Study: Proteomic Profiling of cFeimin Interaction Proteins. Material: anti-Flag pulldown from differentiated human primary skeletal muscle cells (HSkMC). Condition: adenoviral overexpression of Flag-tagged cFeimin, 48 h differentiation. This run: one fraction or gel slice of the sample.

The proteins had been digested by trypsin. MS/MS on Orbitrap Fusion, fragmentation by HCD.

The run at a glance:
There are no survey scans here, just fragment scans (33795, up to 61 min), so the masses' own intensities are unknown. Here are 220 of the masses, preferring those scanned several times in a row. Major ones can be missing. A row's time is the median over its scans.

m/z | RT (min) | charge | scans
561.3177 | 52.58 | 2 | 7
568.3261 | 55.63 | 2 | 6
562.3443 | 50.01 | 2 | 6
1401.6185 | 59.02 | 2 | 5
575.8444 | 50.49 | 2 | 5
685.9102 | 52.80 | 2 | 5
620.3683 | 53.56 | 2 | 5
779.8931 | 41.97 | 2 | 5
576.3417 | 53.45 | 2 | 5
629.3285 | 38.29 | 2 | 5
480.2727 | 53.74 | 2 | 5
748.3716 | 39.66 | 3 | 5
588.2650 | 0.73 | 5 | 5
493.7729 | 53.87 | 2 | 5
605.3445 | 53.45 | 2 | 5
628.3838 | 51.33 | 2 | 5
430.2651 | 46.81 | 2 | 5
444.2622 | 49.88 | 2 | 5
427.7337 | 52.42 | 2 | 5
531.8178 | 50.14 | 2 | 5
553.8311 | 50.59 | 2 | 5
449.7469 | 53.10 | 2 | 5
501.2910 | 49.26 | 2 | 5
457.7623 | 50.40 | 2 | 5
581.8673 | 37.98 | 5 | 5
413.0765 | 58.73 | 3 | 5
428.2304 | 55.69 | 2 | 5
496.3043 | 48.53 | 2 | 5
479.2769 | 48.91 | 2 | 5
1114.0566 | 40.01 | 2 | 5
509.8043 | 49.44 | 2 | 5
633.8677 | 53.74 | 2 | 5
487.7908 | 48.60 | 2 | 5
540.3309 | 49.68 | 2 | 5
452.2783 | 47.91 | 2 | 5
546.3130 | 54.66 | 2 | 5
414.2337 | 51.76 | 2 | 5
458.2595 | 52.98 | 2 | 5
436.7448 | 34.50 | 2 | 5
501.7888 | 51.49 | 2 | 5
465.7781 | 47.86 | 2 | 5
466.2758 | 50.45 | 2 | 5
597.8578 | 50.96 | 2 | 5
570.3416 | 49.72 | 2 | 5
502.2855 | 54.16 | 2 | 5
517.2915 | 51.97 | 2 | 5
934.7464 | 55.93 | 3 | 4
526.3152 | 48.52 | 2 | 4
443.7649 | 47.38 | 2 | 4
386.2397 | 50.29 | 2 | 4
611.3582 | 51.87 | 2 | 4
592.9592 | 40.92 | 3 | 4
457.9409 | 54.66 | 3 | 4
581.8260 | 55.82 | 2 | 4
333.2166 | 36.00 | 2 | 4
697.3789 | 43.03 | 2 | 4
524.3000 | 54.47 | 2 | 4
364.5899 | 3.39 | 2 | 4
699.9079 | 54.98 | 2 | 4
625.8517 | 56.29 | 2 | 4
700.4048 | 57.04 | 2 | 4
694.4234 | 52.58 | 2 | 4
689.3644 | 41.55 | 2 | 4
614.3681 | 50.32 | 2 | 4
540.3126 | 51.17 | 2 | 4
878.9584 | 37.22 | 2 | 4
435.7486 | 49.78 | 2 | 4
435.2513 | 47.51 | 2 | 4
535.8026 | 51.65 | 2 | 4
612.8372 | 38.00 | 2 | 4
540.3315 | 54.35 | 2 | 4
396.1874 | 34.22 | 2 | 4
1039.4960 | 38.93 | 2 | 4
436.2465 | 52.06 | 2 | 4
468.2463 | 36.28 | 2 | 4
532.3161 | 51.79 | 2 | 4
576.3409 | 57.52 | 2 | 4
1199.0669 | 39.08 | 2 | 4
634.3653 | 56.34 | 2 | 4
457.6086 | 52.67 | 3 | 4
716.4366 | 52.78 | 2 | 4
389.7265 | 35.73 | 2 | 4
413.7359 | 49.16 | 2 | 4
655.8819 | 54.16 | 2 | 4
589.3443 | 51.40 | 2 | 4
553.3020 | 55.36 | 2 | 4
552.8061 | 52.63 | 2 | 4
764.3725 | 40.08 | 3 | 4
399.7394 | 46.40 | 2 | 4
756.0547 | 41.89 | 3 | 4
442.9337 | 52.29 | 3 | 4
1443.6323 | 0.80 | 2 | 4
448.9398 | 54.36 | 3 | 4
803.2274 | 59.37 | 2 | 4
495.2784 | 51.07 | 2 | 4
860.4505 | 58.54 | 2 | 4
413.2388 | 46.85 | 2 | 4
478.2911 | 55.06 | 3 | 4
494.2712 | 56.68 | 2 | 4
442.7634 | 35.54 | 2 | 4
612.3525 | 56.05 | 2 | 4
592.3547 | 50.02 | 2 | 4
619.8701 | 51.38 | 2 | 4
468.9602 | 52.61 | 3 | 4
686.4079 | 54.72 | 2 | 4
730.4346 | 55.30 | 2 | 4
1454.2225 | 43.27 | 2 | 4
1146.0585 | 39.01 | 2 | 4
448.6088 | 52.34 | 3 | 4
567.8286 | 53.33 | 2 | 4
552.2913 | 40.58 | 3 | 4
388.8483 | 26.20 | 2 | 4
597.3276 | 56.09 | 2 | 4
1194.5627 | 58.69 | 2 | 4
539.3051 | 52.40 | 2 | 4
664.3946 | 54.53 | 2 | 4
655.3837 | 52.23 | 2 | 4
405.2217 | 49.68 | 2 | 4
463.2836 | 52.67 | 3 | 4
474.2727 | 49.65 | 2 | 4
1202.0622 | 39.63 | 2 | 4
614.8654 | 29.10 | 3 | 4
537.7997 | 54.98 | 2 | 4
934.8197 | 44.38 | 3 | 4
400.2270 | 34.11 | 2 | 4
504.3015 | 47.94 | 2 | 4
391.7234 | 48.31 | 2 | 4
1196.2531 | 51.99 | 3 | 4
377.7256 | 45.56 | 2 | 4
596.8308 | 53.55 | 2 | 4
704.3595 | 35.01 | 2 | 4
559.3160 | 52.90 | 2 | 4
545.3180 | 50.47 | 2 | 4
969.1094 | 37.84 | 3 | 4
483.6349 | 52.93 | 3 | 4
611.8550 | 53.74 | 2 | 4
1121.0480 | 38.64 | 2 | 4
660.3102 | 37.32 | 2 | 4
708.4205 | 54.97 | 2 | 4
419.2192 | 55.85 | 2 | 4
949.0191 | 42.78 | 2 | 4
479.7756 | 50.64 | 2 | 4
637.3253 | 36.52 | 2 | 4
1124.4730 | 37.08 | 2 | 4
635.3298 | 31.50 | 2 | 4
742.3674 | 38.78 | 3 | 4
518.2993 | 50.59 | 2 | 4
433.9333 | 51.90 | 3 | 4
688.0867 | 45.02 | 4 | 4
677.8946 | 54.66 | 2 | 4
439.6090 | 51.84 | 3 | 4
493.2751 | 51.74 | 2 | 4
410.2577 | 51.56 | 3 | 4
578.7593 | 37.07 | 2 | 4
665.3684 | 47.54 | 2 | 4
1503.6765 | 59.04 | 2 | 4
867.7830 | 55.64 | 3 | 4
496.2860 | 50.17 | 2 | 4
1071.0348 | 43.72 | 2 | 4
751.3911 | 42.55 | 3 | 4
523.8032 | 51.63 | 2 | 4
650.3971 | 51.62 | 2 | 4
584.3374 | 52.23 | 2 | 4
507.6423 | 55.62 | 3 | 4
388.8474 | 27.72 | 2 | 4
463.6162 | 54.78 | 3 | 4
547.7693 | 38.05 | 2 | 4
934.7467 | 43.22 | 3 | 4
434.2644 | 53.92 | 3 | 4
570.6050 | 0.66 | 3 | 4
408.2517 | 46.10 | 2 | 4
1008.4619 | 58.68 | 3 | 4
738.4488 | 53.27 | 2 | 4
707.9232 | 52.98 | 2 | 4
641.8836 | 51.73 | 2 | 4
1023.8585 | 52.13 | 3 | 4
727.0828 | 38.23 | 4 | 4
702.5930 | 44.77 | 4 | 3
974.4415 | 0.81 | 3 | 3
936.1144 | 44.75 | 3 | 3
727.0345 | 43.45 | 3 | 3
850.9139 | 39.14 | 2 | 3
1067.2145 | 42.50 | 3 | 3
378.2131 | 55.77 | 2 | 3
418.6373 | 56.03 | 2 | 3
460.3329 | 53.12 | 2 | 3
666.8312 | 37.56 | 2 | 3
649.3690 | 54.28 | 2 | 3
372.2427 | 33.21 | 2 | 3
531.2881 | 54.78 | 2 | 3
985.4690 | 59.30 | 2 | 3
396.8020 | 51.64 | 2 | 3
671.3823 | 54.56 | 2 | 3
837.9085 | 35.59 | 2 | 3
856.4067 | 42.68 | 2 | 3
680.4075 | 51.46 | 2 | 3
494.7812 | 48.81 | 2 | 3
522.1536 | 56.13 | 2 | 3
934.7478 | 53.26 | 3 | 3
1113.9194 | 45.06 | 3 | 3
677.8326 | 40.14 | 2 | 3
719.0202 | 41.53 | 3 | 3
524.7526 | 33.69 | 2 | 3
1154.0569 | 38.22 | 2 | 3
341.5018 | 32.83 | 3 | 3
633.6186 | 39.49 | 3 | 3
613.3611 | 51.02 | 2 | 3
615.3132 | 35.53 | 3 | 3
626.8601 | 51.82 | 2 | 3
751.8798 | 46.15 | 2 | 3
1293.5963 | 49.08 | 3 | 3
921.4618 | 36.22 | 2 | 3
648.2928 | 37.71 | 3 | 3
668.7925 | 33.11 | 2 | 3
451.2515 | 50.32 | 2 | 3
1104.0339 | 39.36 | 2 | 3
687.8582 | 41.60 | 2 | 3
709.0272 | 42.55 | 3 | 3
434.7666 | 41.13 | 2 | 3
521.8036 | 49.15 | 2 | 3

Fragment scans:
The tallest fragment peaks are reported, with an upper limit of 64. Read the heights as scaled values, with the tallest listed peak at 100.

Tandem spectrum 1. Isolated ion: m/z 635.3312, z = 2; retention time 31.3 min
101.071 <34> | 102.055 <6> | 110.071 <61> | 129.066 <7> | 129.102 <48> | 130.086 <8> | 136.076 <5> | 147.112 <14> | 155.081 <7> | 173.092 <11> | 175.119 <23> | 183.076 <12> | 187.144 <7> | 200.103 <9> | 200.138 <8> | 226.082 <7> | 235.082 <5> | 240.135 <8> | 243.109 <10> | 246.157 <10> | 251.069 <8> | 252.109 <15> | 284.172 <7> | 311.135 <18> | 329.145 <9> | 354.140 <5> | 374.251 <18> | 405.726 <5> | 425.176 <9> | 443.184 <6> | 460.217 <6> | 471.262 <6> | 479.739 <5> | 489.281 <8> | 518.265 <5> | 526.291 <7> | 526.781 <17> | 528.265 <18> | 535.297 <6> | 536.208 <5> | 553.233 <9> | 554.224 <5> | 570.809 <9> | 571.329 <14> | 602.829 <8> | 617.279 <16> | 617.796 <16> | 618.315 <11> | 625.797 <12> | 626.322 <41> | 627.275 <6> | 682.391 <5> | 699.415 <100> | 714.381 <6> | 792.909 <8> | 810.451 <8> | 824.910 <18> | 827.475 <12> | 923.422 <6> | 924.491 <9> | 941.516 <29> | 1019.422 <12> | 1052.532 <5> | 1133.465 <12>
Best match: EAQNQPIDKAR, 99%
Protein: Cleavage stimulation factor subunit 3 (CSTF3, Q12996)
Assignments: 101.071 -> Q immonium, 102.055 -> a1, 173.092 -> a2, 175.119 -> y1, 183.076 -> b2-H2O, 200.103 -> int(AQ), 200.138 -> int(KA), 243.109 -> int(QN), 246.157 -> y2, 311.135 -> b3-H2O, 329.145 -> b3, 374.251 -> y3, 405.726 -> y7-NH3++, 425.176 -> b4-H2O, 443.184 -> b4, 471.262 -> y8++, 489.281 -> y4, 526.291 -> y9-H2O++, 526.781 -> y9-NH3++, 553.233 -> b5-H2O, 554.224 -> b5-NH3, 570.809 -> y10++, 626.322 -> precursor-H2O++, 682.391 -> y6-NH3, 699.415 -> y6, 810.451 -> y7-NH3, 827.475 -> y7, 924.491 -> y8-NH3, 941.516 -> y8

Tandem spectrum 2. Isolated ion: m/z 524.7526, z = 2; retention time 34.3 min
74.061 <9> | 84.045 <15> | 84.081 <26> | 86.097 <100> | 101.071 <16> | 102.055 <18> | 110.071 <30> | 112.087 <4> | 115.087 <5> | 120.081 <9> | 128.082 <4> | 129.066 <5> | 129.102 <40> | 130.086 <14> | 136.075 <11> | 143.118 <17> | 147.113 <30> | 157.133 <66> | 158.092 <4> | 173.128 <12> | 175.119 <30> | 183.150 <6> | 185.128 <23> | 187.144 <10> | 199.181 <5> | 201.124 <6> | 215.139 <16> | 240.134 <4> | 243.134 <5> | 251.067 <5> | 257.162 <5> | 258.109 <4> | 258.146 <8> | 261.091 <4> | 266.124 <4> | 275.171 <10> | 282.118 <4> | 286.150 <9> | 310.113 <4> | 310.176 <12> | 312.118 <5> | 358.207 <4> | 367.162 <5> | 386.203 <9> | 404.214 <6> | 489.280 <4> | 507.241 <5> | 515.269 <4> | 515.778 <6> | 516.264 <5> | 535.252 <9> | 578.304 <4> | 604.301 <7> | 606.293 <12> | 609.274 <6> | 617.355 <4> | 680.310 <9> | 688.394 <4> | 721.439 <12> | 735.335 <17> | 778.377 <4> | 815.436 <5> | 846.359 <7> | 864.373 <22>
Best match: ALEEAMEQK, 99%
Protein: Myosin-9 (MYH9, P35579)
Assignments: 84.045 -> E-H2O immonium, 84.081 -> K-NH3 immonium, 86.097 -> L/I immonium, 101.071 -> Q immonium, 102.055 -> E immonium, 129.102 -> y1-H2O, 130.086 -> y1-NH3, 147.113 -> y1, 157.133 -> a2, 185.128 -> b2, 215.139 -> int(LE-CO), 243.134 -> int(LE), 257.162 -> y2-H2O, 258.109 -> int(EQ), 258.146 -> y2-NH3, 261.091 -> int(ME), 275.171 -> y2, 386.203 -> y3-H2O, 404.214 -> y3, 535.252 -> y4, 606.293 -> y5, 735.335 -> y6, 846.359 -> y7-H2O, 864.373 -> y7

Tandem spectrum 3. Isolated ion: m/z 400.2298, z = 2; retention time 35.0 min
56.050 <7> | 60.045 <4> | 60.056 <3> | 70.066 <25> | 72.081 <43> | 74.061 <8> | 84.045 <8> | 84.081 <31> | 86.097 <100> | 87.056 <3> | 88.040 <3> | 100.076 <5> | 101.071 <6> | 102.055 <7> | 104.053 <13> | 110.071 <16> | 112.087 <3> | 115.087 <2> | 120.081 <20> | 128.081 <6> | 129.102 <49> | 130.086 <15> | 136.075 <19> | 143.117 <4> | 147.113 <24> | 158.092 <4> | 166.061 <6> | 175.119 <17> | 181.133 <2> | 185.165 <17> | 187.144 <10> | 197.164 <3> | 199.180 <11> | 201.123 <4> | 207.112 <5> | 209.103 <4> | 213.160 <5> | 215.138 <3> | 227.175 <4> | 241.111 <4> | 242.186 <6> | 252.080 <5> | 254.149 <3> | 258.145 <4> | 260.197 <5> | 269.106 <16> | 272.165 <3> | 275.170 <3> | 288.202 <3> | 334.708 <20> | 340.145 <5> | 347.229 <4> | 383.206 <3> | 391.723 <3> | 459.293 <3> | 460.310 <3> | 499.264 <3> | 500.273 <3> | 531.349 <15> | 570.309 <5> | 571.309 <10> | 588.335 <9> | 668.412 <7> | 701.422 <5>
Best match: MHALSLK, 99%
Protein: Nuclear pore complex protein Nup155 (NUP155, O75694)
Assignments: 60.045 -> S immonium, 84.081 -> K-NH3 immonium, 86.097 -> L/I immonium, 104.053 -> M immonium, 110.071 -> H immonium, 129.102 -> y1-H2O, 130.086 -> y1-NH3, 147.113 -> y1, 241.111 -> a2, 242.186 -> y2-H2O, 260.197 -> y2, 269.106 -> b2, 334.708 -> y6++, 340.145 -> b3, 347.229 -> y3, 460.310 -> y4, 531.349 -> y5, 668.412 -> y6

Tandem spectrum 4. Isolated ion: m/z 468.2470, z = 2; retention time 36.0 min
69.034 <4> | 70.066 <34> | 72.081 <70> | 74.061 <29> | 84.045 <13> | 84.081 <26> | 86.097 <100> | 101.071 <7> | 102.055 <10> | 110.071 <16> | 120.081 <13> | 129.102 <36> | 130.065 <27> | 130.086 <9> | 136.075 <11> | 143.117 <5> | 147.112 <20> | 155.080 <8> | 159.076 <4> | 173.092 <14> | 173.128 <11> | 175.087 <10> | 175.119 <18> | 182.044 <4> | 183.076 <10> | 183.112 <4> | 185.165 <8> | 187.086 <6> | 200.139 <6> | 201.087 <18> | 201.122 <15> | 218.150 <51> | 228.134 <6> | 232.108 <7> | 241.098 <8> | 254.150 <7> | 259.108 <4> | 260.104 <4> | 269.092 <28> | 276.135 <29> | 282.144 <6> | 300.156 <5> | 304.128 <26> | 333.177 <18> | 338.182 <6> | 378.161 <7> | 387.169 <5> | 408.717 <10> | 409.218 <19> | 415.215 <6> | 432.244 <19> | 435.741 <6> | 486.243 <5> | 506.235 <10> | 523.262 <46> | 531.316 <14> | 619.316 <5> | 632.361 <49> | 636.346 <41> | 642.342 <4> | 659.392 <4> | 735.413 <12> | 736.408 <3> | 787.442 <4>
Best match: EAVLNAYR, 90%
Protein: Condensin complex subunit 1 (NCAPD2, Q15021)
Assignments: 72.081 -> V immonium, 84.045 -> E-H2O immonium, 86.097 -> L/I immonium, 102.055 -> a1, 136.075 -> Y immonium, 173.092 -> a2, 175.119 -> y1, 183.076 -> b2-H2O, 201.087 -> b2, 282.144 -> b3-H2O, 300.156 -> b3, 338.182 -> y2, 409.218 -> y3, 506.235 -> y4-NH3, 523.262 -> y4, 619.316 -> y5-NH3, 636.346 -> y5, 735.413 -> y6

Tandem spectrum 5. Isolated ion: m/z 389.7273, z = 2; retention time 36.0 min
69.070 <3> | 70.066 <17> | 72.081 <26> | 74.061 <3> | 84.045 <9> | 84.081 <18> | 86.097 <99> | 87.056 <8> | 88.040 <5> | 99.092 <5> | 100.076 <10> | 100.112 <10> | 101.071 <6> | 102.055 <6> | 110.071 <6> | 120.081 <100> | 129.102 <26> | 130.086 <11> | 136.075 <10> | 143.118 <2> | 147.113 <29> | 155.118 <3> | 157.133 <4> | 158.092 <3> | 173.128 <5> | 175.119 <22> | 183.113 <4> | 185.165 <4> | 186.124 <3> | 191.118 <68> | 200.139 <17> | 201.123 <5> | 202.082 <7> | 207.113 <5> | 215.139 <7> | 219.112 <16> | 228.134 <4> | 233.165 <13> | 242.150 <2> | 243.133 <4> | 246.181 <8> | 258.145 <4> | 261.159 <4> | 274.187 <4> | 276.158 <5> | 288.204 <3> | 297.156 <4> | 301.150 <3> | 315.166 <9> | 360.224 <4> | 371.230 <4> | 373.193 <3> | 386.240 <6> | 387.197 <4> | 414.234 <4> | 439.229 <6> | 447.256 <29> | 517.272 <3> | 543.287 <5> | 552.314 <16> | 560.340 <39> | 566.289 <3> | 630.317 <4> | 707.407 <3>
Best match: AFISNVK, 99%
Protein: Cytoskeleton-associated protein 5 (CKAP5, Q14008)
Assignments: 72.081 -> V immonium, 84.081 -> K-NH3 immonium, 86.097 -> L/I immonium, 87.056 -> N immonium, 120.081 -> F immonium, 129.102 -> y1-H2O, 130.086 -> y1-NH3, 147.113 -> y1, 173.128 -> int(IS-CO), 183.113 -> int(IS-H2O), 191.118 -> a2, 201.123 -> int(IS), 202.082 -> int(SN), 219.112 -> b2, 233.165 -> int(FI-CO), 246.181 -> y2, 261.159 -> int(FI), 297.156 -> int(ISN-H2O), 301.150 -> int(SNV), 315.166 -> int(ISN), 360.224 -> y3, 414.234 -> int(ISNV), 447.256 -> y4, 560.340 -> y5, 707.407 -> y6

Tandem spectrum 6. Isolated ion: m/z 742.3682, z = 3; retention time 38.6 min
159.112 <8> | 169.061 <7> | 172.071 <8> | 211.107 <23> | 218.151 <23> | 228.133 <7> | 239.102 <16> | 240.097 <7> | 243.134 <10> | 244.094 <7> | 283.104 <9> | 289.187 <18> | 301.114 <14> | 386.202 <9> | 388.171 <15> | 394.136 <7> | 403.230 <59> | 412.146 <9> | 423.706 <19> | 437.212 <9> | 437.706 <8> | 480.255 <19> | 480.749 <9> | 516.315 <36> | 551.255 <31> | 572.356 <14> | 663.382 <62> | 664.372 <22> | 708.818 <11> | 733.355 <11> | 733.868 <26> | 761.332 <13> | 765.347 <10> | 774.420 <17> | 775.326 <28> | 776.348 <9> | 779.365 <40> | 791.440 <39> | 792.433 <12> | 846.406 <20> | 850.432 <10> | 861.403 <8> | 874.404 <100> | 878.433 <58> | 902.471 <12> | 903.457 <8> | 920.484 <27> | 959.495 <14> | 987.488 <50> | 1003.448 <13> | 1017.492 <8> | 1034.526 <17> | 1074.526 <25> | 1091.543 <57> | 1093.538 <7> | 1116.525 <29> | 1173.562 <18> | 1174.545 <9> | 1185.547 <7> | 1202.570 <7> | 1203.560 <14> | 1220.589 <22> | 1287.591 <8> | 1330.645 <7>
Best match: LGEHNIEVLEGNEQFINAAK, 90%
Protein: Serine protease 1 (PRSS1, P07477) (or a close relative)
Assignments: 172.071 -> int(GN), 218.151 -> y2, 228.133 -> int(NI), 243.134 -> int(IE), 244.094 -> int(NE), 283.104 -> int(EGN-H2O), 289.187 -> y3, 301.114 -> int(EGN), 386.202 -> y4-NH3, 403.230 -> y4, 437.212 -> b4, 516.315 -> y5, 551.255 -> b5, 663.382 -> y6, 774.420 -> y7-NH3, 791.440 -> y7, 846.406 -> b15-H2O++, 902.471 -> y8-H2O, 903.457 -> y8-NH3, 920.484 -> y8, 1017.492 -> y9-NH3, 1034.526 -> y9, 1074.526 -> y10-NH3, 1091.543 -> y10, 1202.570 -> y11-H2O, 1203.560 -> y11-NH3, 1220.589 -> y11

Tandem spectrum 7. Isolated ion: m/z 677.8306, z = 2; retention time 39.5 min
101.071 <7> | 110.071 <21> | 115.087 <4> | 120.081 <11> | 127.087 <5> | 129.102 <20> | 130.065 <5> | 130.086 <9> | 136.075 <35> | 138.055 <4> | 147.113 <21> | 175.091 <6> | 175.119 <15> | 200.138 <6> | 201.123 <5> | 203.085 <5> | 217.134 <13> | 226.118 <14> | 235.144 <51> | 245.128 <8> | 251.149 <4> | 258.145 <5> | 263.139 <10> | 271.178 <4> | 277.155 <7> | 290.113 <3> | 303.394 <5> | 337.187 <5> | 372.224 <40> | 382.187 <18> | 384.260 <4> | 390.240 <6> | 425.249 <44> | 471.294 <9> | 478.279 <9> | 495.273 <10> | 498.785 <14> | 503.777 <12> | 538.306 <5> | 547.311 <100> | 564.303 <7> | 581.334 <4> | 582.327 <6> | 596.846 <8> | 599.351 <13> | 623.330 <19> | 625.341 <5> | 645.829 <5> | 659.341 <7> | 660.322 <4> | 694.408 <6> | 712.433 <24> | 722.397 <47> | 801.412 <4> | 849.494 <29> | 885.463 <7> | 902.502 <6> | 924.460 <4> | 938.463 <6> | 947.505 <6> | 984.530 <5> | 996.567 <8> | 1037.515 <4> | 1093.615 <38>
Best match: AM[+15.9949]VEYEIDLQK, 60%; alternatively none of these, 40%
Protein: Poly [ADP-ribose] polymerase 1 (PARP1, P09874), if the peptide is right
Assignments: 101.071 -> Q immonium, 129.102 -> y1-H2O, 130.086 -> y1-NH3, 136.075 -> Y immonium, 147.113 -> y1, 258.145 -> y2-NH3, 599.351 -> y5-NH3, 645.829 -> precursor-CH4SO++, 1037.515 -> y8
Likely also present: YVPFHIQVPQK, charge 2, m/z 678.38; its peaks: 263.139 -> b2, 372.224 -> y3, 471.294 -> y4, 712.433 -> y6, 849.494 -> y7, 885.463 -> b7, 984.530 -> b8, 996.567 -> y8, 1093.615 -> y9

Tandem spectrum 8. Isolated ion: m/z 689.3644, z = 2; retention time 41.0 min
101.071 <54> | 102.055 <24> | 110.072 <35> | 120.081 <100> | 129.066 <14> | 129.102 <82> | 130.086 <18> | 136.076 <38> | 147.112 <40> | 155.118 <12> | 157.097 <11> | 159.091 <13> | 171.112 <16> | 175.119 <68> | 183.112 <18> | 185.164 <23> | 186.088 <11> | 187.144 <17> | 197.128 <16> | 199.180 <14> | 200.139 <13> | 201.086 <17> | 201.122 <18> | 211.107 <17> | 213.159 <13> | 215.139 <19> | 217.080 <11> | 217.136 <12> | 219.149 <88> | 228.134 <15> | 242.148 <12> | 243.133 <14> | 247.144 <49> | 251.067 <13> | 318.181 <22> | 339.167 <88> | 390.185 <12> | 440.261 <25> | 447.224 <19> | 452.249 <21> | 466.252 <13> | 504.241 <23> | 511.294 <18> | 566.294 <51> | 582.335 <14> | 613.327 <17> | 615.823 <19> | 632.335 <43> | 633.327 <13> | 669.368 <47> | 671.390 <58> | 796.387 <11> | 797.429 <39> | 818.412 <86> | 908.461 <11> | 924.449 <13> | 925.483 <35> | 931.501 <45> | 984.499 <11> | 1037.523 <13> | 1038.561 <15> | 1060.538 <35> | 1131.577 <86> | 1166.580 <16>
Best match: FVAELWKDVDR, 99%
Protein: Myosin-10 (MYH10, P35580)
Assignments: 102.055 -> E immonium, 120.081 -> F immonium, 159.091 -> W immonium, 171.112 -> int(VA), 175.119 -> y1, 201.086 -> int(AE), 215.139 -> int(EL-CO), 219.149 -> a2, 243.133 -> int(EL), 247.144 -> b2, 318.181 -> b3, 447.224 -> b4, 466.252 -> y7++, 504.241 -> y4, 566.294 -> y9++, 615.823 -> y10++, 632.335 -> y5, 818.412 -> y6, 931.501 -> y7, 1060.538 -> y8, 1131.577 -> y9

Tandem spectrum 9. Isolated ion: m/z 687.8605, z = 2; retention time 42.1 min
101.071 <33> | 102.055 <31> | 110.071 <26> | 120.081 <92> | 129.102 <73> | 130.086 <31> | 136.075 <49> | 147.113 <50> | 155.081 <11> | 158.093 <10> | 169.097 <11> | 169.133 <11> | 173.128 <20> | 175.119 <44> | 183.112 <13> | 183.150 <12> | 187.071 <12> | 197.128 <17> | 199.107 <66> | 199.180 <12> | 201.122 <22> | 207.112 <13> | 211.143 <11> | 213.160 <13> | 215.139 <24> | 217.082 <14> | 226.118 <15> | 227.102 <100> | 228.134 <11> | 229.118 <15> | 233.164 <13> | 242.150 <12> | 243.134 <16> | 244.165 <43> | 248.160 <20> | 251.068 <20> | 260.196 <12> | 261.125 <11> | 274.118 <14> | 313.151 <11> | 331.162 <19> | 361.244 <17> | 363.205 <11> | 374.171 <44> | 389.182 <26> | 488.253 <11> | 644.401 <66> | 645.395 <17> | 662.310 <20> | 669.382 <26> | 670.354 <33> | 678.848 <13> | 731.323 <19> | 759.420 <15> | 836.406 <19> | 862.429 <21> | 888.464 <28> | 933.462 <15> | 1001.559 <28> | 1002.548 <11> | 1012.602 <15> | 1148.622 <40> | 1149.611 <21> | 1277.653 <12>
Best match: PEFLEDPSVLTK, 99%
Protein: Lamina-associated polypeptide 2, isoforms beta/gamma (TMPO, P42167)
Assignments: 102.055 -> E immonium, 120.081 -> F immonium, 129.102 -> y1-H2O, 130.086 -> y1-NH3, 147.113 -> y1, 197.128 -> int(LT-H2O), 199.107 -> a2, 213.160 -> int(VL), 215.139 -> int(LT), 227.102 -> b2, 243.134 -> int(LE), 248.160 -> y2, 361.244 -> y3, 374.171 -> b3, 644.401 -> y6, 678.848 -> precursor-H2O++, 731.323 -> b6, 759.420 -> y7, 888.464 -> y8, 1001.559 -> y9, 1148.622 -> y10, 1277.653 -> y11

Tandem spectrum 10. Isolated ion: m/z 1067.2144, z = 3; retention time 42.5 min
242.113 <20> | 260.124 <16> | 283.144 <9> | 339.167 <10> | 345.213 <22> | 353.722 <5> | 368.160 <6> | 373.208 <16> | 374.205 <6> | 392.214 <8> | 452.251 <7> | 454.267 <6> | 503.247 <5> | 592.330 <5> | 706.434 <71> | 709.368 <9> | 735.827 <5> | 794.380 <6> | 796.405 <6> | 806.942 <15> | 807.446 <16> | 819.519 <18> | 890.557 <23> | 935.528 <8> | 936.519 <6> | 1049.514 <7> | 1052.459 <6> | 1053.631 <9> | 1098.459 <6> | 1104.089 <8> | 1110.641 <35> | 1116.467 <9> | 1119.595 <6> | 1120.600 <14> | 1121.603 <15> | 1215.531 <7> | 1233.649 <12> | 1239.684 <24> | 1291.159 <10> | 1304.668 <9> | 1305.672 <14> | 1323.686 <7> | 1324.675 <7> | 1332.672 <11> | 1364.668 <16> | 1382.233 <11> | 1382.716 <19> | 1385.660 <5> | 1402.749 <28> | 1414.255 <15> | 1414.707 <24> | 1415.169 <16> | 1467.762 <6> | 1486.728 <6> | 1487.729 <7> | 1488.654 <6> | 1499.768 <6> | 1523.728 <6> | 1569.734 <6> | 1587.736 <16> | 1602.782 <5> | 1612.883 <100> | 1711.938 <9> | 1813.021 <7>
Best match: TTGIVM[+15.9949]DSGDGVTHTVPIYEGYALPHAILR, 99%
Protein: Actin, cytoplasmic 2 (ACTG1, P63261) (or a close relative)
Assignments: 242.113 -> b3-H2O, 260.124 -> b3, 345.213 -> y6-NH3++, 353.722 -> y6++, 373.208 -> b4, 374.205 -> int(PIY), 454.267 -> b5-H2O, 503.247 -> int(PIYE), 706.434 -> y6, 735.827 -> b15-H2O++, 794.380 -> b16++, 806.942 -> y14++, 807.446 -> y14++ isotope, 819.519 -> y7, 890.557 -> y8, 1053.631 -> y9, 1104.089 -> y20++, 1110.641 -> y10, 1233.649 -> y23++, 1239.684 -> y11, 1291.159 -> y24++, 1364.668 -> b26++, 1402.749 -> y12, 1488.654 -> b15, 1523.728 -> b16-CH4SO, 1569.734 -> b16-H2O, 1587.736 -> b16, 1612.883 -> y14, 1711.938 -> y15, 1813.021 -> y16

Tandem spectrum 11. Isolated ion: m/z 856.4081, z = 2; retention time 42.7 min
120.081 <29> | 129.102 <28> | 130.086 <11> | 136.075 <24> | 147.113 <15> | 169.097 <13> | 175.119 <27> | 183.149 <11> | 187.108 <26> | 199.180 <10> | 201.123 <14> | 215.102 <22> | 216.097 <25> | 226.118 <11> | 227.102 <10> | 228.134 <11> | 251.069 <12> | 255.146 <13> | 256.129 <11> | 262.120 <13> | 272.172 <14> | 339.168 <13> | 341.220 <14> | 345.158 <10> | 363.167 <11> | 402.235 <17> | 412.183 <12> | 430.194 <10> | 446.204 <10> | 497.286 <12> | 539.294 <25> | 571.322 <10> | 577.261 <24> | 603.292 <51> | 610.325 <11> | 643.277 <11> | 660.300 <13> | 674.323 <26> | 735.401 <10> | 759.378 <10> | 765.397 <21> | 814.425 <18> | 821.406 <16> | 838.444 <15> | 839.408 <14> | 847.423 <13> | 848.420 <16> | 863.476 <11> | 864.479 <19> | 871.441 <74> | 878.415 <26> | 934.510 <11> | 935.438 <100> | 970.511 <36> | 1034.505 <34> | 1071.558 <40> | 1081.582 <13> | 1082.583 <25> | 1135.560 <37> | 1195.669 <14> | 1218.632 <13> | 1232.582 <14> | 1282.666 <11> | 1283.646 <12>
Best match: DVTNFTVGGFAPM[+15.9949]SPR, 99%
Protein: Transcription elongation factor SPT5 (SUPT5H, O00267)
Assignments: 120.081 -> F immonium, 175.119 -> y1, 187.108 -> a2, 215.102 -> b2, 255.146 -> y2-NH3, 262.120 -> int(GGF), 272.172 -> y2, 345.158 -> int(TNF-H2O), 363.167 -> int(TNF), 412.183 -> b4-H2O, 430.194 -> b4, 539.294 -> y5-CH4SO, 577.261 -> b5, 603.292 -> y5, 660.300 -> b6-H2O, 674.323 -> y6, 759.378 -> b7-H2O, 814.425 -> y8-CH4SO, 821.406 -> y7, 871.441 -> y9-CH4SO, 878.415 -> y8, 935.438 -> y9, 970.511 -> y10-CH4SO, 1034.505 -> y10, 1071.558 -> y11-CH4SO, 1135.560 -> y11, 1218.632 -> y12-CH4SO

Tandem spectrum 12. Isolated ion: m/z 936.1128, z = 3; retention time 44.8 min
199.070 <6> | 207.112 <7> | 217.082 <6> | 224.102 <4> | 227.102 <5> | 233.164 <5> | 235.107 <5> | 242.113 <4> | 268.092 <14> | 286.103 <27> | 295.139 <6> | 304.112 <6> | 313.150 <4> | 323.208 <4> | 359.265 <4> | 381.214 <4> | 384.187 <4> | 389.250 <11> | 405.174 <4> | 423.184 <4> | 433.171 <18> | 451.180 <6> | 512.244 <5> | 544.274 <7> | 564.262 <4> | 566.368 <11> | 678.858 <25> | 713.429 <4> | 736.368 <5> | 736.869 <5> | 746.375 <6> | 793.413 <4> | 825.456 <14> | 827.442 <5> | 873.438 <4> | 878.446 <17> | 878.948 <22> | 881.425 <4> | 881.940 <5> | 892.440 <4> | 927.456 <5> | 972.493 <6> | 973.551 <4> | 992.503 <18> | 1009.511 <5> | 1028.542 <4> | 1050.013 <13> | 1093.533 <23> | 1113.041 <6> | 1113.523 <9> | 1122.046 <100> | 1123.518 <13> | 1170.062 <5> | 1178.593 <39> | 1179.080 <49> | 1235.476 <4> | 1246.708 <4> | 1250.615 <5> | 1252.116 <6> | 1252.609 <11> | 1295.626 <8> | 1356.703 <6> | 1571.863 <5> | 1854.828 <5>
Best match: DTSFLGSDDIGNIDVREPELEDLTR, 99%
Protein: E3 SUMO-protein ligase RanBP2 (RANBP2, P49792)
Assignments: 199.070 -> b2-H2O, 207.112 -> int(SF-CO), 217.082 -> b2, 227.102 -> int(EP), 235.107 -> int(SF), 286.103 -> b3-H2O, 304.112 -> b3, 389.250 -> y3, 423.184 -> a4, 433.171 -> b4-H2O, 451.180 -> b4, 512.244 -> int(REPE), 564.262 -> b5, 678.858 -> y11++, 736.368 -> y12++, 736.869 -> y12++ isotope, 878.446 -> y15++, 878.948 -> y15++ isotope, 972.493 -> y8, 992.503 -> y17++, 1050.013 -> y18++, 1093.533 -> y19++, 1113.041 -> y20-H2O++, 1113.523 -> y20-NH3++, 1122.046 -> y20++, 1170.062 -> y21-NH3++, 1178.593 -> y21++, 1252.116 -> y22++, 1252.609 -> y22++ isotope, 1295.626 -> y23++, 1356.703 -> y11

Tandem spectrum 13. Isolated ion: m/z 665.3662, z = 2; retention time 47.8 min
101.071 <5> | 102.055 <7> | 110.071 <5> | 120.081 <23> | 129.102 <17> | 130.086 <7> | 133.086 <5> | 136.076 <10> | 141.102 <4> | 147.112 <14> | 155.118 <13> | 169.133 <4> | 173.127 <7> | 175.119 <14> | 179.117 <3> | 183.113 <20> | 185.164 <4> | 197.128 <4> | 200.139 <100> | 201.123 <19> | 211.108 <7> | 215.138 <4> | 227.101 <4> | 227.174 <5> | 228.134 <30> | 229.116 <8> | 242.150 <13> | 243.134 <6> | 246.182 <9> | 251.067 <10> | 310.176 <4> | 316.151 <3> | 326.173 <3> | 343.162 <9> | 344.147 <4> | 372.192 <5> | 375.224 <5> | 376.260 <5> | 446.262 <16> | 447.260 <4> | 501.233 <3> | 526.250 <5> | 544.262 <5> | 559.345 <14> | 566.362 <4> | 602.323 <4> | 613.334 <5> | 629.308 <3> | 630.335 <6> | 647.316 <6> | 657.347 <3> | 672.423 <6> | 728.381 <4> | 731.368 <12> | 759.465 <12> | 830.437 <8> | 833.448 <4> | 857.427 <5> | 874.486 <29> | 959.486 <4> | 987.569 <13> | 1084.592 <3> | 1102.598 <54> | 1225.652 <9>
Best match: NLDLDSIIAEVK, 99%
Protein: Keratin, type II cytoskeletal 2 epidermal (KRT2, P35908) (or a close relative), a common contaminant
Assignments: 102.055 -> E immonium, 129.102 -> y1-H2O, 130.086 -> y1-NH3, 147.112 -> y1, 173.127 -> int(SI-CO), 183.113 -> int(SI-H2O), 200.139 -> a2, 201.123 -> int(SI), 211.108 -> b2-NH3, 227.174 -> int(II), 228.134 -> b2, 229.116 -> int(LD), 246.182 -> y2, 316.151 -> int(LDS), 343.162 -> b3, 344.147 -> int(DLD), 375.224 -> y3, 446.262 -> y4, 559.345 -> y5, 672.423 -> y6, 759.465 -> y7, 874.486 -> y8, 987.569 -> y9, 1084.592 -> y10-H2O, 1102.598 -> y10

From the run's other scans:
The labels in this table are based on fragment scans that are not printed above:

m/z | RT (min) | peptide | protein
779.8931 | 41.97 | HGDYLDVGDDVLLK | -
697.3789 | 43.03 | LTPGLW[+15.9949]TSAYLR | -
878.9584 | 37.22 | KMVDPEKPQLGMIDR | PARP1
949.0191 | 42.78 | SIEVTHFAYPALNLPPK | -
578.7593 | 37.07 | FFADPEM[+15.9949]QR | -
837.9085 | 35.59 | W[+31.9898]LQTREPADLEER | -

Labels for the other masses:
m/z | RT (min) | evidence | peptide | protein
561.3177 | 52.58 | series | likely a PEG-type polymer or detergent, in a series with steps of C2H4O | -
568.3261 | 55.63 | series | likely a PEG-type polymer or detergent, in a series with steps of C2H4O | -
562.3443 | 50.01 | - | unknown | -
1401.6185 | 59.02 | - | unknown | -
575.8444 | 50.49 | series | likely a PEG-type polymer or detergent, in a series with steps of C2H4O | -
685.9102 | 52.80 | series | likely a PEG-type polymer or detergent, in a series with steps of C2H4O | -
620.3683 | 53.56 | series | likely a PEG-type polymer or detergent, in a series with steps of C2H4O | -
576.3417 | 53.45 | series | likely a PEG-type polymer or detergent, in a series with steps of C2H4O | -
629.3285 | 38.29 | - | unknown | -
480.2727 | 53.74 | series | likely a PEG-type polymer or detergent, in a series with steps of C2H4O | -
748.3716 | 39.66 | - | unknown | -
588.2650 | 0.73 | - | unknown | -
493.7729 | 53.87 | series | likely a PEG-type polymer or detergent, in a series with steps of C2H4O | -
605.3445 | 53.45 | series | likely a PEG-type polymer or detergent, in a series with steps of C2H4O | -
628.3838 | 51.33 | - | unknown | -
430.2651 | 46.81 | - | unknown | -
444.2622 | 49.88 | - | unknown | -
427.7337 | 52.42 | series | likely a PEG-type polymer or detergent, in a series with steps of C2H4O | -
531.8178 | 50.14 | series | likely a PEG-type polymer or detergent, in a series with steps of C2H4O | -
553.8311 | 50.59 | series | likely a PEG-type polymer or detergent, in a series with steps of C2H4O | -
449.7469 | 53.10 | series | likely a PEG-type polymer or detergent, in a series with steps of C2H4O | -
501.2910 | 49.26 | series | likely a PEG-type polymer or detergent, in a series with steps of C2H4O | -
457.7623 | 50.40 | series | likely a PEG-type polymer or detergent, in a series with steps of C2H4O | -
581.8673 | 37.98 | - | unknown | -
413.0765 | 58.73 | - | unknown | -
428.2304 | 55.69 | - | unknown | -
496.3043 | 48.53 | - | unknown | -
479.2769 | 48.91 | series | likely a PEG-type polymer or detergent, in a series with steps of C2H4O | -
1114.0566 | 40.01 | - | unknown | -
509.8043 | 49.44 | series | likely a PEG-type polymer or detergent, in a series with steps of C2H4O | -
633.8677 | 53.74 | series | likely a PEG-type polymer or detergent, in a series with steps of C2H4O | -
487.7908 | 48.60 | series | likely a PEG-type polymer or detergent, in a series with steps of C2H4O | -
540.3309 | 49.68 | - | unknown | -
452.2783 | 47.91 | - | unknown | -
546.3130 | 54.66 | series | likely a PEG-type polymer or detergent, in a series with steps of C2H4O | -
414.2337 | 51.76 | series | likely a PEG-type polymer or detergent, in a series with steps of C2H4O | -
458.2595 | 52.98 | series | likely a PEG-type polymer or detergent, in a series with steps of C2H4O | -
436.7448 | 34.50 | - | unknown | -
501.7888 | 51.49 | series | likely a PEG-type polymer or detergent, in a series with steps of C2H4O | -
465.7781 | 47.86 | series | likely a PEG-type polymer or detergent, in a series with steps of C2H4O | -
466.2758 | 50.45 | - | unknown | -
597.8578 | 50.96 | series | likely a PEG-type polymer or detergent, in a series with steps of C2H4O | -
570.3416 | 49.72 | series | likely a PEG-type polymer or detergent, in a series with steps of C2H4O | -
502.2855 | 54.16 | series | likely a PEG-type polymer or detergent, in a series with steps of C2H4O | -
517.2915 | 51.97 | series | likely a PEG-type polymer or detergent, in a series with steps of C2H4O | -
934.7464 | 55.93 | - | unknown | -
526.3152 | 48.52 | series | likely a PEG-type polymer or detergent, in a series with steps of C2H4O | -
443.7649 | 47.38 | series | likely a PEG-type polymer or detergent, in a series with steps of C2H4O | -
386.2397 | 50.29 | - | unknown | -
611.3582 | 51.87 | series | likely a PEG-type polymer or detergent, in a series with steps of C2H4O | -
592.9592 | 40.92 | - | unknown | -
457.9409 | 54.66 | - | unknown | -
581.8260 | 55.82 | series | likely a PEG-type polymer or detergent, in a series with steps of C2H4O | -
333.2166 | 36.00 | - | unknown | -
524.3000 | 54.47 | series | likely a PEG-type polymer or detergent, in a series with steps of C2H4O | -
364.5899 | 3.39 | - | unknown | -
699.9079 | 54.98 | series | likely a PEG-type polymer or detergent, in a series with steps of C2H4O | -
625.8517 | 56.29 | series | likely a PEG-type polymer or detergent, in a series with steps of C2H4O | -
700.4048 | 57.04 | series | likely a PEG-type polymer or detergent, in a series with steps of C2H4O | -
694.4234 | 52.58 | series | likely a PEG-type polymer or detergent, in a series with steps of C2H4O | -
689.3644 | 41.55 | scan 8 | FVAELWKDVDR | MYH10
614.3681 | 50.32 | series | likely a PEG-type polymer or detergent, in a series with steps of C2H4O | -
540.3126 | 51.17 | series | likely a PEG-type polymer or detergent, in a series with steps of C2H4O | -
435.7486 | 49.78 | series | likely a PEG-type polymer or detergent, in a series with steps of C2H4O | -
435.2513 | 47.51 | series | likely a PEG-type polymer or detergent, in a series with steps of C2H4O | -
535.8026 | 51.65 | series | likely a PEG-type polymer or detergent, in a series with steps of C2H4O | -
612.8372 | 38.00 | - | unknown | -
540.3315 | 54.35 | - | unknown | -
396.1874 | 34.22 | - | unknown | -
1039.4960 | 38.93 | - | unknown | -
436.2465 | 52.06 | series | likely a PEG-type polymer or detergent, in a series with steps of C2H4O | -
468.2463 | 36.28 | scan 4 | EAVLNAYR | NCAPD2
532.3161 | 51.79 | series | likely a PEG-type polymer or detergent, in a series with steps of C2H4O | -
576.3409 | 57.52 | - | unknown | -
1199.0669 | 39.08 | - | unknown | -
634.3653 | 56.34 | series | likely a PEG-type polymer or detergent, in a series with steps of C2H4O | -
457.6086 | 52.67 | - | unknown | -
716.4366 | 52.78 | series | likely a PEG-type polymer or detergent, in a series with steps of C2H4O | -
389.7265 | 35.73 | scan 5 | AFISNVK | CKAP5
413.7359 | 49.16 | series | likely a PEG-type polymer or detergent, in a series with steps of C2H4O | -
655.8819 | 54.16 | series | likely a PEG-type polymer or detergent, in a series with steps of C2H4O | -
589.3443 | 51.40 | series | likely a PEG-type polymer or detergent, in a series with steps of C2H4O | -
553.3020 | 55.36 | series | likely a PEG-type polymer or detergent, in a series with steps of C2H4O | -
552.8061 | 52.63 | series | likely a PEG-type polymer or detergent, in a series with steps of C2H4O | -
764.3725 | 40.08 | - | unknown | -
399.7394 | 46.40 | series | likely a PEG-type polymer or detergent, in a series with steps of C2H4O | -
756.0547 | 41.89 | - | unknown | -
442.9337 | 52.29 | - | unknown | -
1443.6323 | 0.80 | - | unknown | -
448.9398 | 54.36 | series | likely a PEG-type polymer or detergent, in a series with steps of C2H4O | -
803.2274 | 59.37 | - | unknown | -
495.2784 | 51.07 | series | likely a PEG-type polymer or detergent, in a series with steps of C2H4O | -
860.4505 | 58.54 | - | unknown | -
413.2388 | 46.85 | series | likely a PEG-type polymer or detergent, in a series with steps of C2H4O | -
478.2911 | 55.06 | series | likely a PEG-type polymer or detergent, in a series with steps of C2H4O | -
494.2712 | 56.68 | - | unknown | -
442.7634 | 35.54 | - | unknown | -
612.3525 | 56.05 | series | likely a PEG-type polymer or detergent, in a series with steps of C2H4O | -
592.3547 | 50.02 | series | likely a PEG-type polymer or detergent, in a series with steps of C2H4O | -
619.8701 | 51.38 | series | likely a PEG-type polymer or detergent, in a series with steps of C2H4O | -
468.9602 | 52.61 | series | likely a PEG-type polymer or detergent, in a series with steps of C2H4O | -
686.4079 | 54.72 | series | likely a PEG-type polymer or detergent, in a series with steps of C2H4O | -
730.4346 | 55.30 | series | likely a PEG-type polymer or detergent, in a series with steps of C2H4O | -
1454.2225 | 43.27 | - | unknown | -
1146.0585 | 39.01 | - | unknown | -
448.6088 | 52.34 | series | likely a PEG-type polymer or detergent, in a series with steps of C2H4O | -
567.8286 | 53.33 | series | likely a PEG-type polymer or detergent, in a series with steps of C2H4O | -
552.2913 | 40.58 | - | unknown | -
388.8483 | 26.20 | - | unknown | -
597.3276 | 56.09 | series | likely a PEG-type polymer or detergent, in a series with steps of C2H4O | -
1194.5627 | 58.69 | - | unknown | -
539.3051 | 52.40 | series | likely a PEG-type polymer or detergent, in a series with steps of C2H4O | -
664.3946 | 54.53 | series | likely a PEG-type polymer or detergent, in a series with steps of C2H4O | -
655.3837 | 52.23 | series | likely a PEG-type polymer or detergent, in a series with steps of C2H4O | -
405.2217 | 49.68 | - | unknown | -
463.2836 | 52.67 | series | likely a PEG-type polymer or detergent, in a series with steps of C2H4O | -
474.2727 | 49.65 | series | likely a PEG-type polymer or detergent, in a series with steps of C2H4O | -
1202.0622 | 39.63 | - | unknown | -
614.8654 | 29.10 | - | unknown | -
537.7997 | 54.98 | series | likely a PEG-type polymer or detergent, in a series with steps of C2H4O | -
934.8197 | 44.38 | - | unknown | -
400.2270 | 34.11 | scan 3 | MHALSLK | NUP155
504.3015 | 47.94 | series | likely a PEG-type polymer or detergent, in a series with steps of C2H4O | -
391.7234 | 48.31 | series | likely a PEG-type polymer or detergent, in a series with steps of C2H4O | -
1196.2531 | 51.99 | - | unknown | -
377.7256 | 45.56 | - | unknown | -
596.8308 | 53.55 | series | likely a PEG-type polymer or detergent, in a series with steps of C2H4O | -
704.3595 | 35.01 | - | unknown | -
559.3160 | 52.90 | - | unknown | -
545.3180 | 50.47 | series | likely a PEG-type polymer or detergent, in a series with steps of C2H4O | -
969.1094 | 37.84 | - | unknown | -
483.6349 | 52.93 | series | likely a PEG-type polymer or detergent, in a series with steps of C2H4O | -
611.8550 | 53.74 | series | likely a PEG-type polymer or detergent, in a series with steps of C2H4O | -
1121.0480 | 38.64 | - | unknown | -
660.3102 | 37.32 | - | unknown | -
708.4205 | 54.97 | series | likely a PEG-type polymer or detergent, in a series with steps of C2H4O | -
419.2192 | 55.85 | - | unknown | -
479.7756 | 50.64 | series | likely a PEG-type polymer or detergent, in a series with steps of C2H4O | -
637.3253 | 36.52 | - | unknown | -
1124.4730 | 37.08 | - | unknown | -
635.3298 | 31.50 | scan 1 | EAQNQPIDKAR | CSTF3
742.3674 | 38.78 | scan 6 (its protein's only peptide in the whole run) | LGEHNIEVLEGNEQFINAAK | PRSS1 (or a close relative) (rests on one peptide)
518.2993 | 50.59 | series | likely a PEG-type polymer or detergent, in a series with steps of C2H4O | -
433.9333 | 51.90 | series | likely a PEG-type polymer or detergent, in a series with steps of C2H4O | -
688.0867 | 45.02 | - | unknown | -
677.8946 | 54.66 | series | likely a PEG-type polymer or detergent, in a series with steps of C2H4O | -
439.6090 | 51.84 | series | likely a PEG-type polymer or detergent, in a series with steps of C2H4O | -
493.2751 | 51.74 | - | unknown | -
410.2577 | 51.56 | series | likely a PEG-type polymer or detergent, in a series with steps of C2H4O | -
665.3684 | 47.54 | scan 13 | NLDLDSIIAEVK | KRT2 (or a close relative), a contaminant
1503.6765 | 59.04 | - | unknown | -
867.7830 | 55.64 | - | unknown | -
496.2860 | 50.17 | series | likely a PEG-type polymer or detergent, in a series with steps of C2H4O | -
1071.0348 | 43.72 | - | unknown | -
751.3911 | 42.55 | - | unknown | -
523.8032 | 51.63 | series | likely a PEG-type polymer or detergent, in a series with steps of C2H4O | -
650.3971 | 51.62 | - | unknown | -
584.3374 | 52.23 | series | likely a PEG-type polymer or detergent, in a series with steps of C2H4O | -
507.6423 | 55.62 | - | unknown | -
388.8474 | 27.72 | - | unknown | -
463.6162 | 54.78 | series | likely a PEG-type polymer or detergent, in a series with steps of C2H4O | -
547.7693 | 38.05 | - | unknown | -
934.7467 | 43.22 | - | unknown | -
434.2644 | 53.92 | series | likely a PEG-type polymer or detergent, in a series with steps of C2H4O | -
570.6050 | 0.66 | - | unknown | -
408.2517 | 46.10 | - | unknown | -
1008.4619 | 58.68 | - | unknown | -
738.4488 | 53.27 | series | likely a PEG-type polymer or detergent, in a series with steps of C2H4O | -
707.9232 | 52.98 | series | likely a PEG-type polymer or detergent, in a series with steps of C2H4O | -
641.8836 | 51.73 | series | likely a PEG-type polymer or detergent, in a series with steps of C2H4O | -
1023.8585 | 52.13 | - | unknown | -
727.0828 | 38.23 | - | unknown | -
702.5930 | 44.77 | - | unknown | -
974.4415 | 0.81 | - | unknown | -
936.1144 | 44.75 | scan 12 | DTSFLGSDDIGNIDVREPELEDLTR | RANBP2
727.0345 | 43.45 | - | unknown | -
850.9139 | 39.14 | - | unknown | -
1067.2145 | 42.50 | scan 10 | TTGIVM[+15.9949]DSGDGVTHTVPIYEGYALPHAILR | ACTG1 (or a close relative)
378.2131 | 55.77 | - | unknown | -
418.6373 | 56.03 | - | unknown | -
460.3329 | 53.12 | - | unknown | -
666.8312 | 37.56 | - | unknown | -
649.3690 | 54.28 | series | likely a PEG-type polymer or detergent, in a series with steps of C2H4O | -
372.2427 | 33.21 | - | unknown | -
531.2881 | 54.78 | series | likely a PEG-type polymer or detergent, in a series with steps of C2H4O | -
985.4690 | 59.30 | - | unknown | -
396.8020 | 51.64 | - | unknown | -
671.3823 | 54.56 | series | likely a PEG-type polymer or detergent, in a series with steps of C2H4O | -
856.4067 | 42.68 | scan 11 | DVTNFTVGGFAPM[+15.9949]SPR | SUPT5H
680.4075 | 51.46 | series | likely a PEG-type polymer or detergent, in a series with steps of C2H4O | -
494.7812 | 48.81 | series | likely a PEG-type polymer or detergent, in a series with steps of C2H4O | -
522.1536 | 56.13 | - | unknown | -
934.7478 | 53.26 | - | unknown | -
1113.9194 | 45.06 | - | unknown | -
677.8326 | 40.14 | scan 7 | AM[+15.9949]VEYEIDLQK (uncertain) | PARP1, if the peptide is right
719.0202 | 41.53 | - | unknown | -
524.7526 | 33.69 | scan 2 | ALEEAMEQK | MYH9
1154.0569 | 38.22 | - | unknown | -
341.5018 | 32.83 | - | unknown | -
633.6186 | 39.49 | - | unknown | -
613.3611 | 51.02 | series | likely a PEG-type polymer or detergent, in a series with steps of C2H4O | -
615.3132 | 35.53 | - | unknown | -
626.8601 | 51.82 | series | likely a PEG-type polymer or detergent, in a series with steps of C2H4O | -
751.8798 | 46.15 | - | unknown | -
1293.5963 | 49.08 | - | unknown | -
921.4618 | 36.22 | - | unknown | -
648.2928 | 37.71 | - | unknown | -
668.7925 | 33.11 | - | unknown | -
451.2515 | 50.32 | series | likely a PEG-type polymer or detergent, in a series with steps of C2H4O | -
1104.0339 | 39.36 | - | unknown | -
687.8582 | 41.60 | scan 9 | PEFLEDPSVLTK | TMPO
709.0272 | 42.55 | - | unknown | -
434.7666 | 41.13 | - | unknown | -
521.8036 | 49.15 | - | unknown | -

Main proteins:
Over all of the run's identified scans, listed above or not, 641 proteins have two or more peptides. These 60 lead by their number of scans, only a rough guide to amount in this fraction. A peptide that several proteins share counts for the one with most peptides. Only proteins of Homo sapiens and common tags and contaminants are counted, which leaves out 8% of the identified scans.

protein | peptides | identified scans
Trypsin (P00761, Sus scrofa), a common contaminant | 33 | 267
Kinesin-like protein KIF11 (KIF11, P52732) | 86 | 220
Myosin-10 (MYH10, P35580) | 128 | 219
Spectrin alpha chain, non-erythrocytic 1 (SPTAN1, Q13813) | 128 | 204
Poly [ADP-ribose] polymerase 1 (PARP1, P09874) | 83 | 179
X-ray repair cross-complementing protein 5 (XRCC5, P13010) | 71 | 173
Myosin-9 (MYH9, P35579) | 91 | 161
Spectrin beta chain, non-erythrocytic 1 (SPTBN1, Q01082) | 102 | 155
Keratin, type I cytoskeletal 10 (KRT10, P13645), a common contaminant | 53 | 146
Keratin, type II cytoskeletal 1 (KRT1, P04264), a common contaminant | 65 | 143
Filamin-A (FLNA, P21333) | 86 | 138
DNA-dependent protein kinase catalytic subunit (PRKDC, P78527) | 98 | 132
Angiomotin (AMOT, Q4VCS5) | 61 | 123
Unconventional myosin-Ic (MYO1C, O00159) | 59 | 103
Keratin, type II cytoskeletal 2 epidermal (KRT2, P35908), a common contaminant | 47 | 90
Elongation factor 2 (EEF2, P13639) | 40 | 87
Keratin, type I cytoskeletal 9 (KRT9, P35527), a common contaminant | 35 | 84
Drebrin (DBN1, Q16643) | 40 | 83
Heat shock protein HSP 90-beta (HSP90AB1, P08238) | 45 | 74
Unconventional myosin-VI (MYO6, Q9UM54) | 48 | 69
Unconventional myosin-Ib (MYO1B, O43795) | 48 | 67
C-1-tetrahydrofolate synthase, cytoplasmic (MTHFD1, P11586) | 47 | 67
SWI/SNF-related matrix-associated actin-dependent regulator of chromatin subfamily A member 5 (SMARCA5, O60264) | 44 | 65
Heterogeneous nuclear ribonucleoprotein U (HNRNPU, Q00839) | 33 | 62
Unconventional myosin-Id (MYO1D, O94832) | 44 | 61
Fatty acid synthase (FASN, P49327) | 44 | 60
Clathrin heavy chain 1 (CLTC, Q00610) | 40 | 59
Splicing factor 3B subunit 1 (SF3B1, O75533) | 42 | 57
Alpha-actinin-4 (ACTN4, O43707) | 34 | 57
Filamin-B (FLNB, O75369) | 41 | 55
Structural maintenance of chromosomes protein 2 (SMC2, O95347) | 40 | 51
Matrin-3 (MATR3, P43243) | 30 | 50
ATP-citrate synthase (ACLY, P53396) | 32 | 49
Cytospin-A (SPECC1L, Q69YQ0) | 30 | 49
Exportin-1 (XPO1, O14980) | 29 | 49
60 kDa heat shock protein, mitochondrial (HSPD1, P10809) | 21 | 49
Cytoplasmic dynein 1 heavy chain 1 (DYNC1H1, Q14204) | 40 | 45
MICOS complex subunit MIC60 (IMMT, Q16891) | 31 | 45
Trifunctional purine biosynthetic protein adenosine-3 (GART, P22102) | 30 | 45
Leucine-rich PPR motif-containing protein, mitochondrial (LRPPRC, P42704) | 33 | 44
LIM domain and actin-binding protein 1 (LIMA1, Q9UHB6) | 29 | 44
ATP-dependent RNA helicase A (DHX9, Q08211) | 28 | 43
Ubiquitin-like modifier-activating enzyme 1 (UBA1, P22314) | 30 | 41
X-ray repair cross-complementing protein 6 (XRCC6, P12956) | 26 | 41
DNA-directed RNA polymerase III subunit RPC2 (POLR3B, Q9NW08) | 33 | 40
Tight junction protein 1 (TJP1, Q07157) | 31 | 40
Nucleolar RNA helicase 2 (DDX21, Q9NR30) | 27 | 40
Protein arginine N-methyltransferase 5 (PRMT5, O14744) | 22 | 40
Actin, cytoplasmic 2 (ACTG1, P63261) (or a close relative) | 21 | 40
Leucine--tRNA ligase, cytoplasmic (LARS1, Q9P2J5) | 29 | 39
Dedicator of cytokinesis protein 7 (DOCK7, Q96N67) | 31 | 38
Cingulin (CGN, Q9P2M7) | 28 | 36
Catenin delta-1 (CTNND1, O60716) | 24 | 36
Exportin-2 (CSE1L, P55060) | 23 | 36
Stalled ribosome sensor GCN1 (GCN1, Q92616) | 32 | 35
Eukaryotic translation initiation factor 3 subunit A (EIF3A, Q14152) | 29 | 35
Isoleucine--tRNA ligase, cytoplasmic (IARS1, P41252) | 25 | 34
Nuclear pore complex protein Nup155 (NUP155, O75694) | 24 | 34
Heat shock protein 105 kDa (HSPH1, Q92598) | 23 | 34
Importin subunit beta-1 (KPNB1, Q14974) | 22 | 34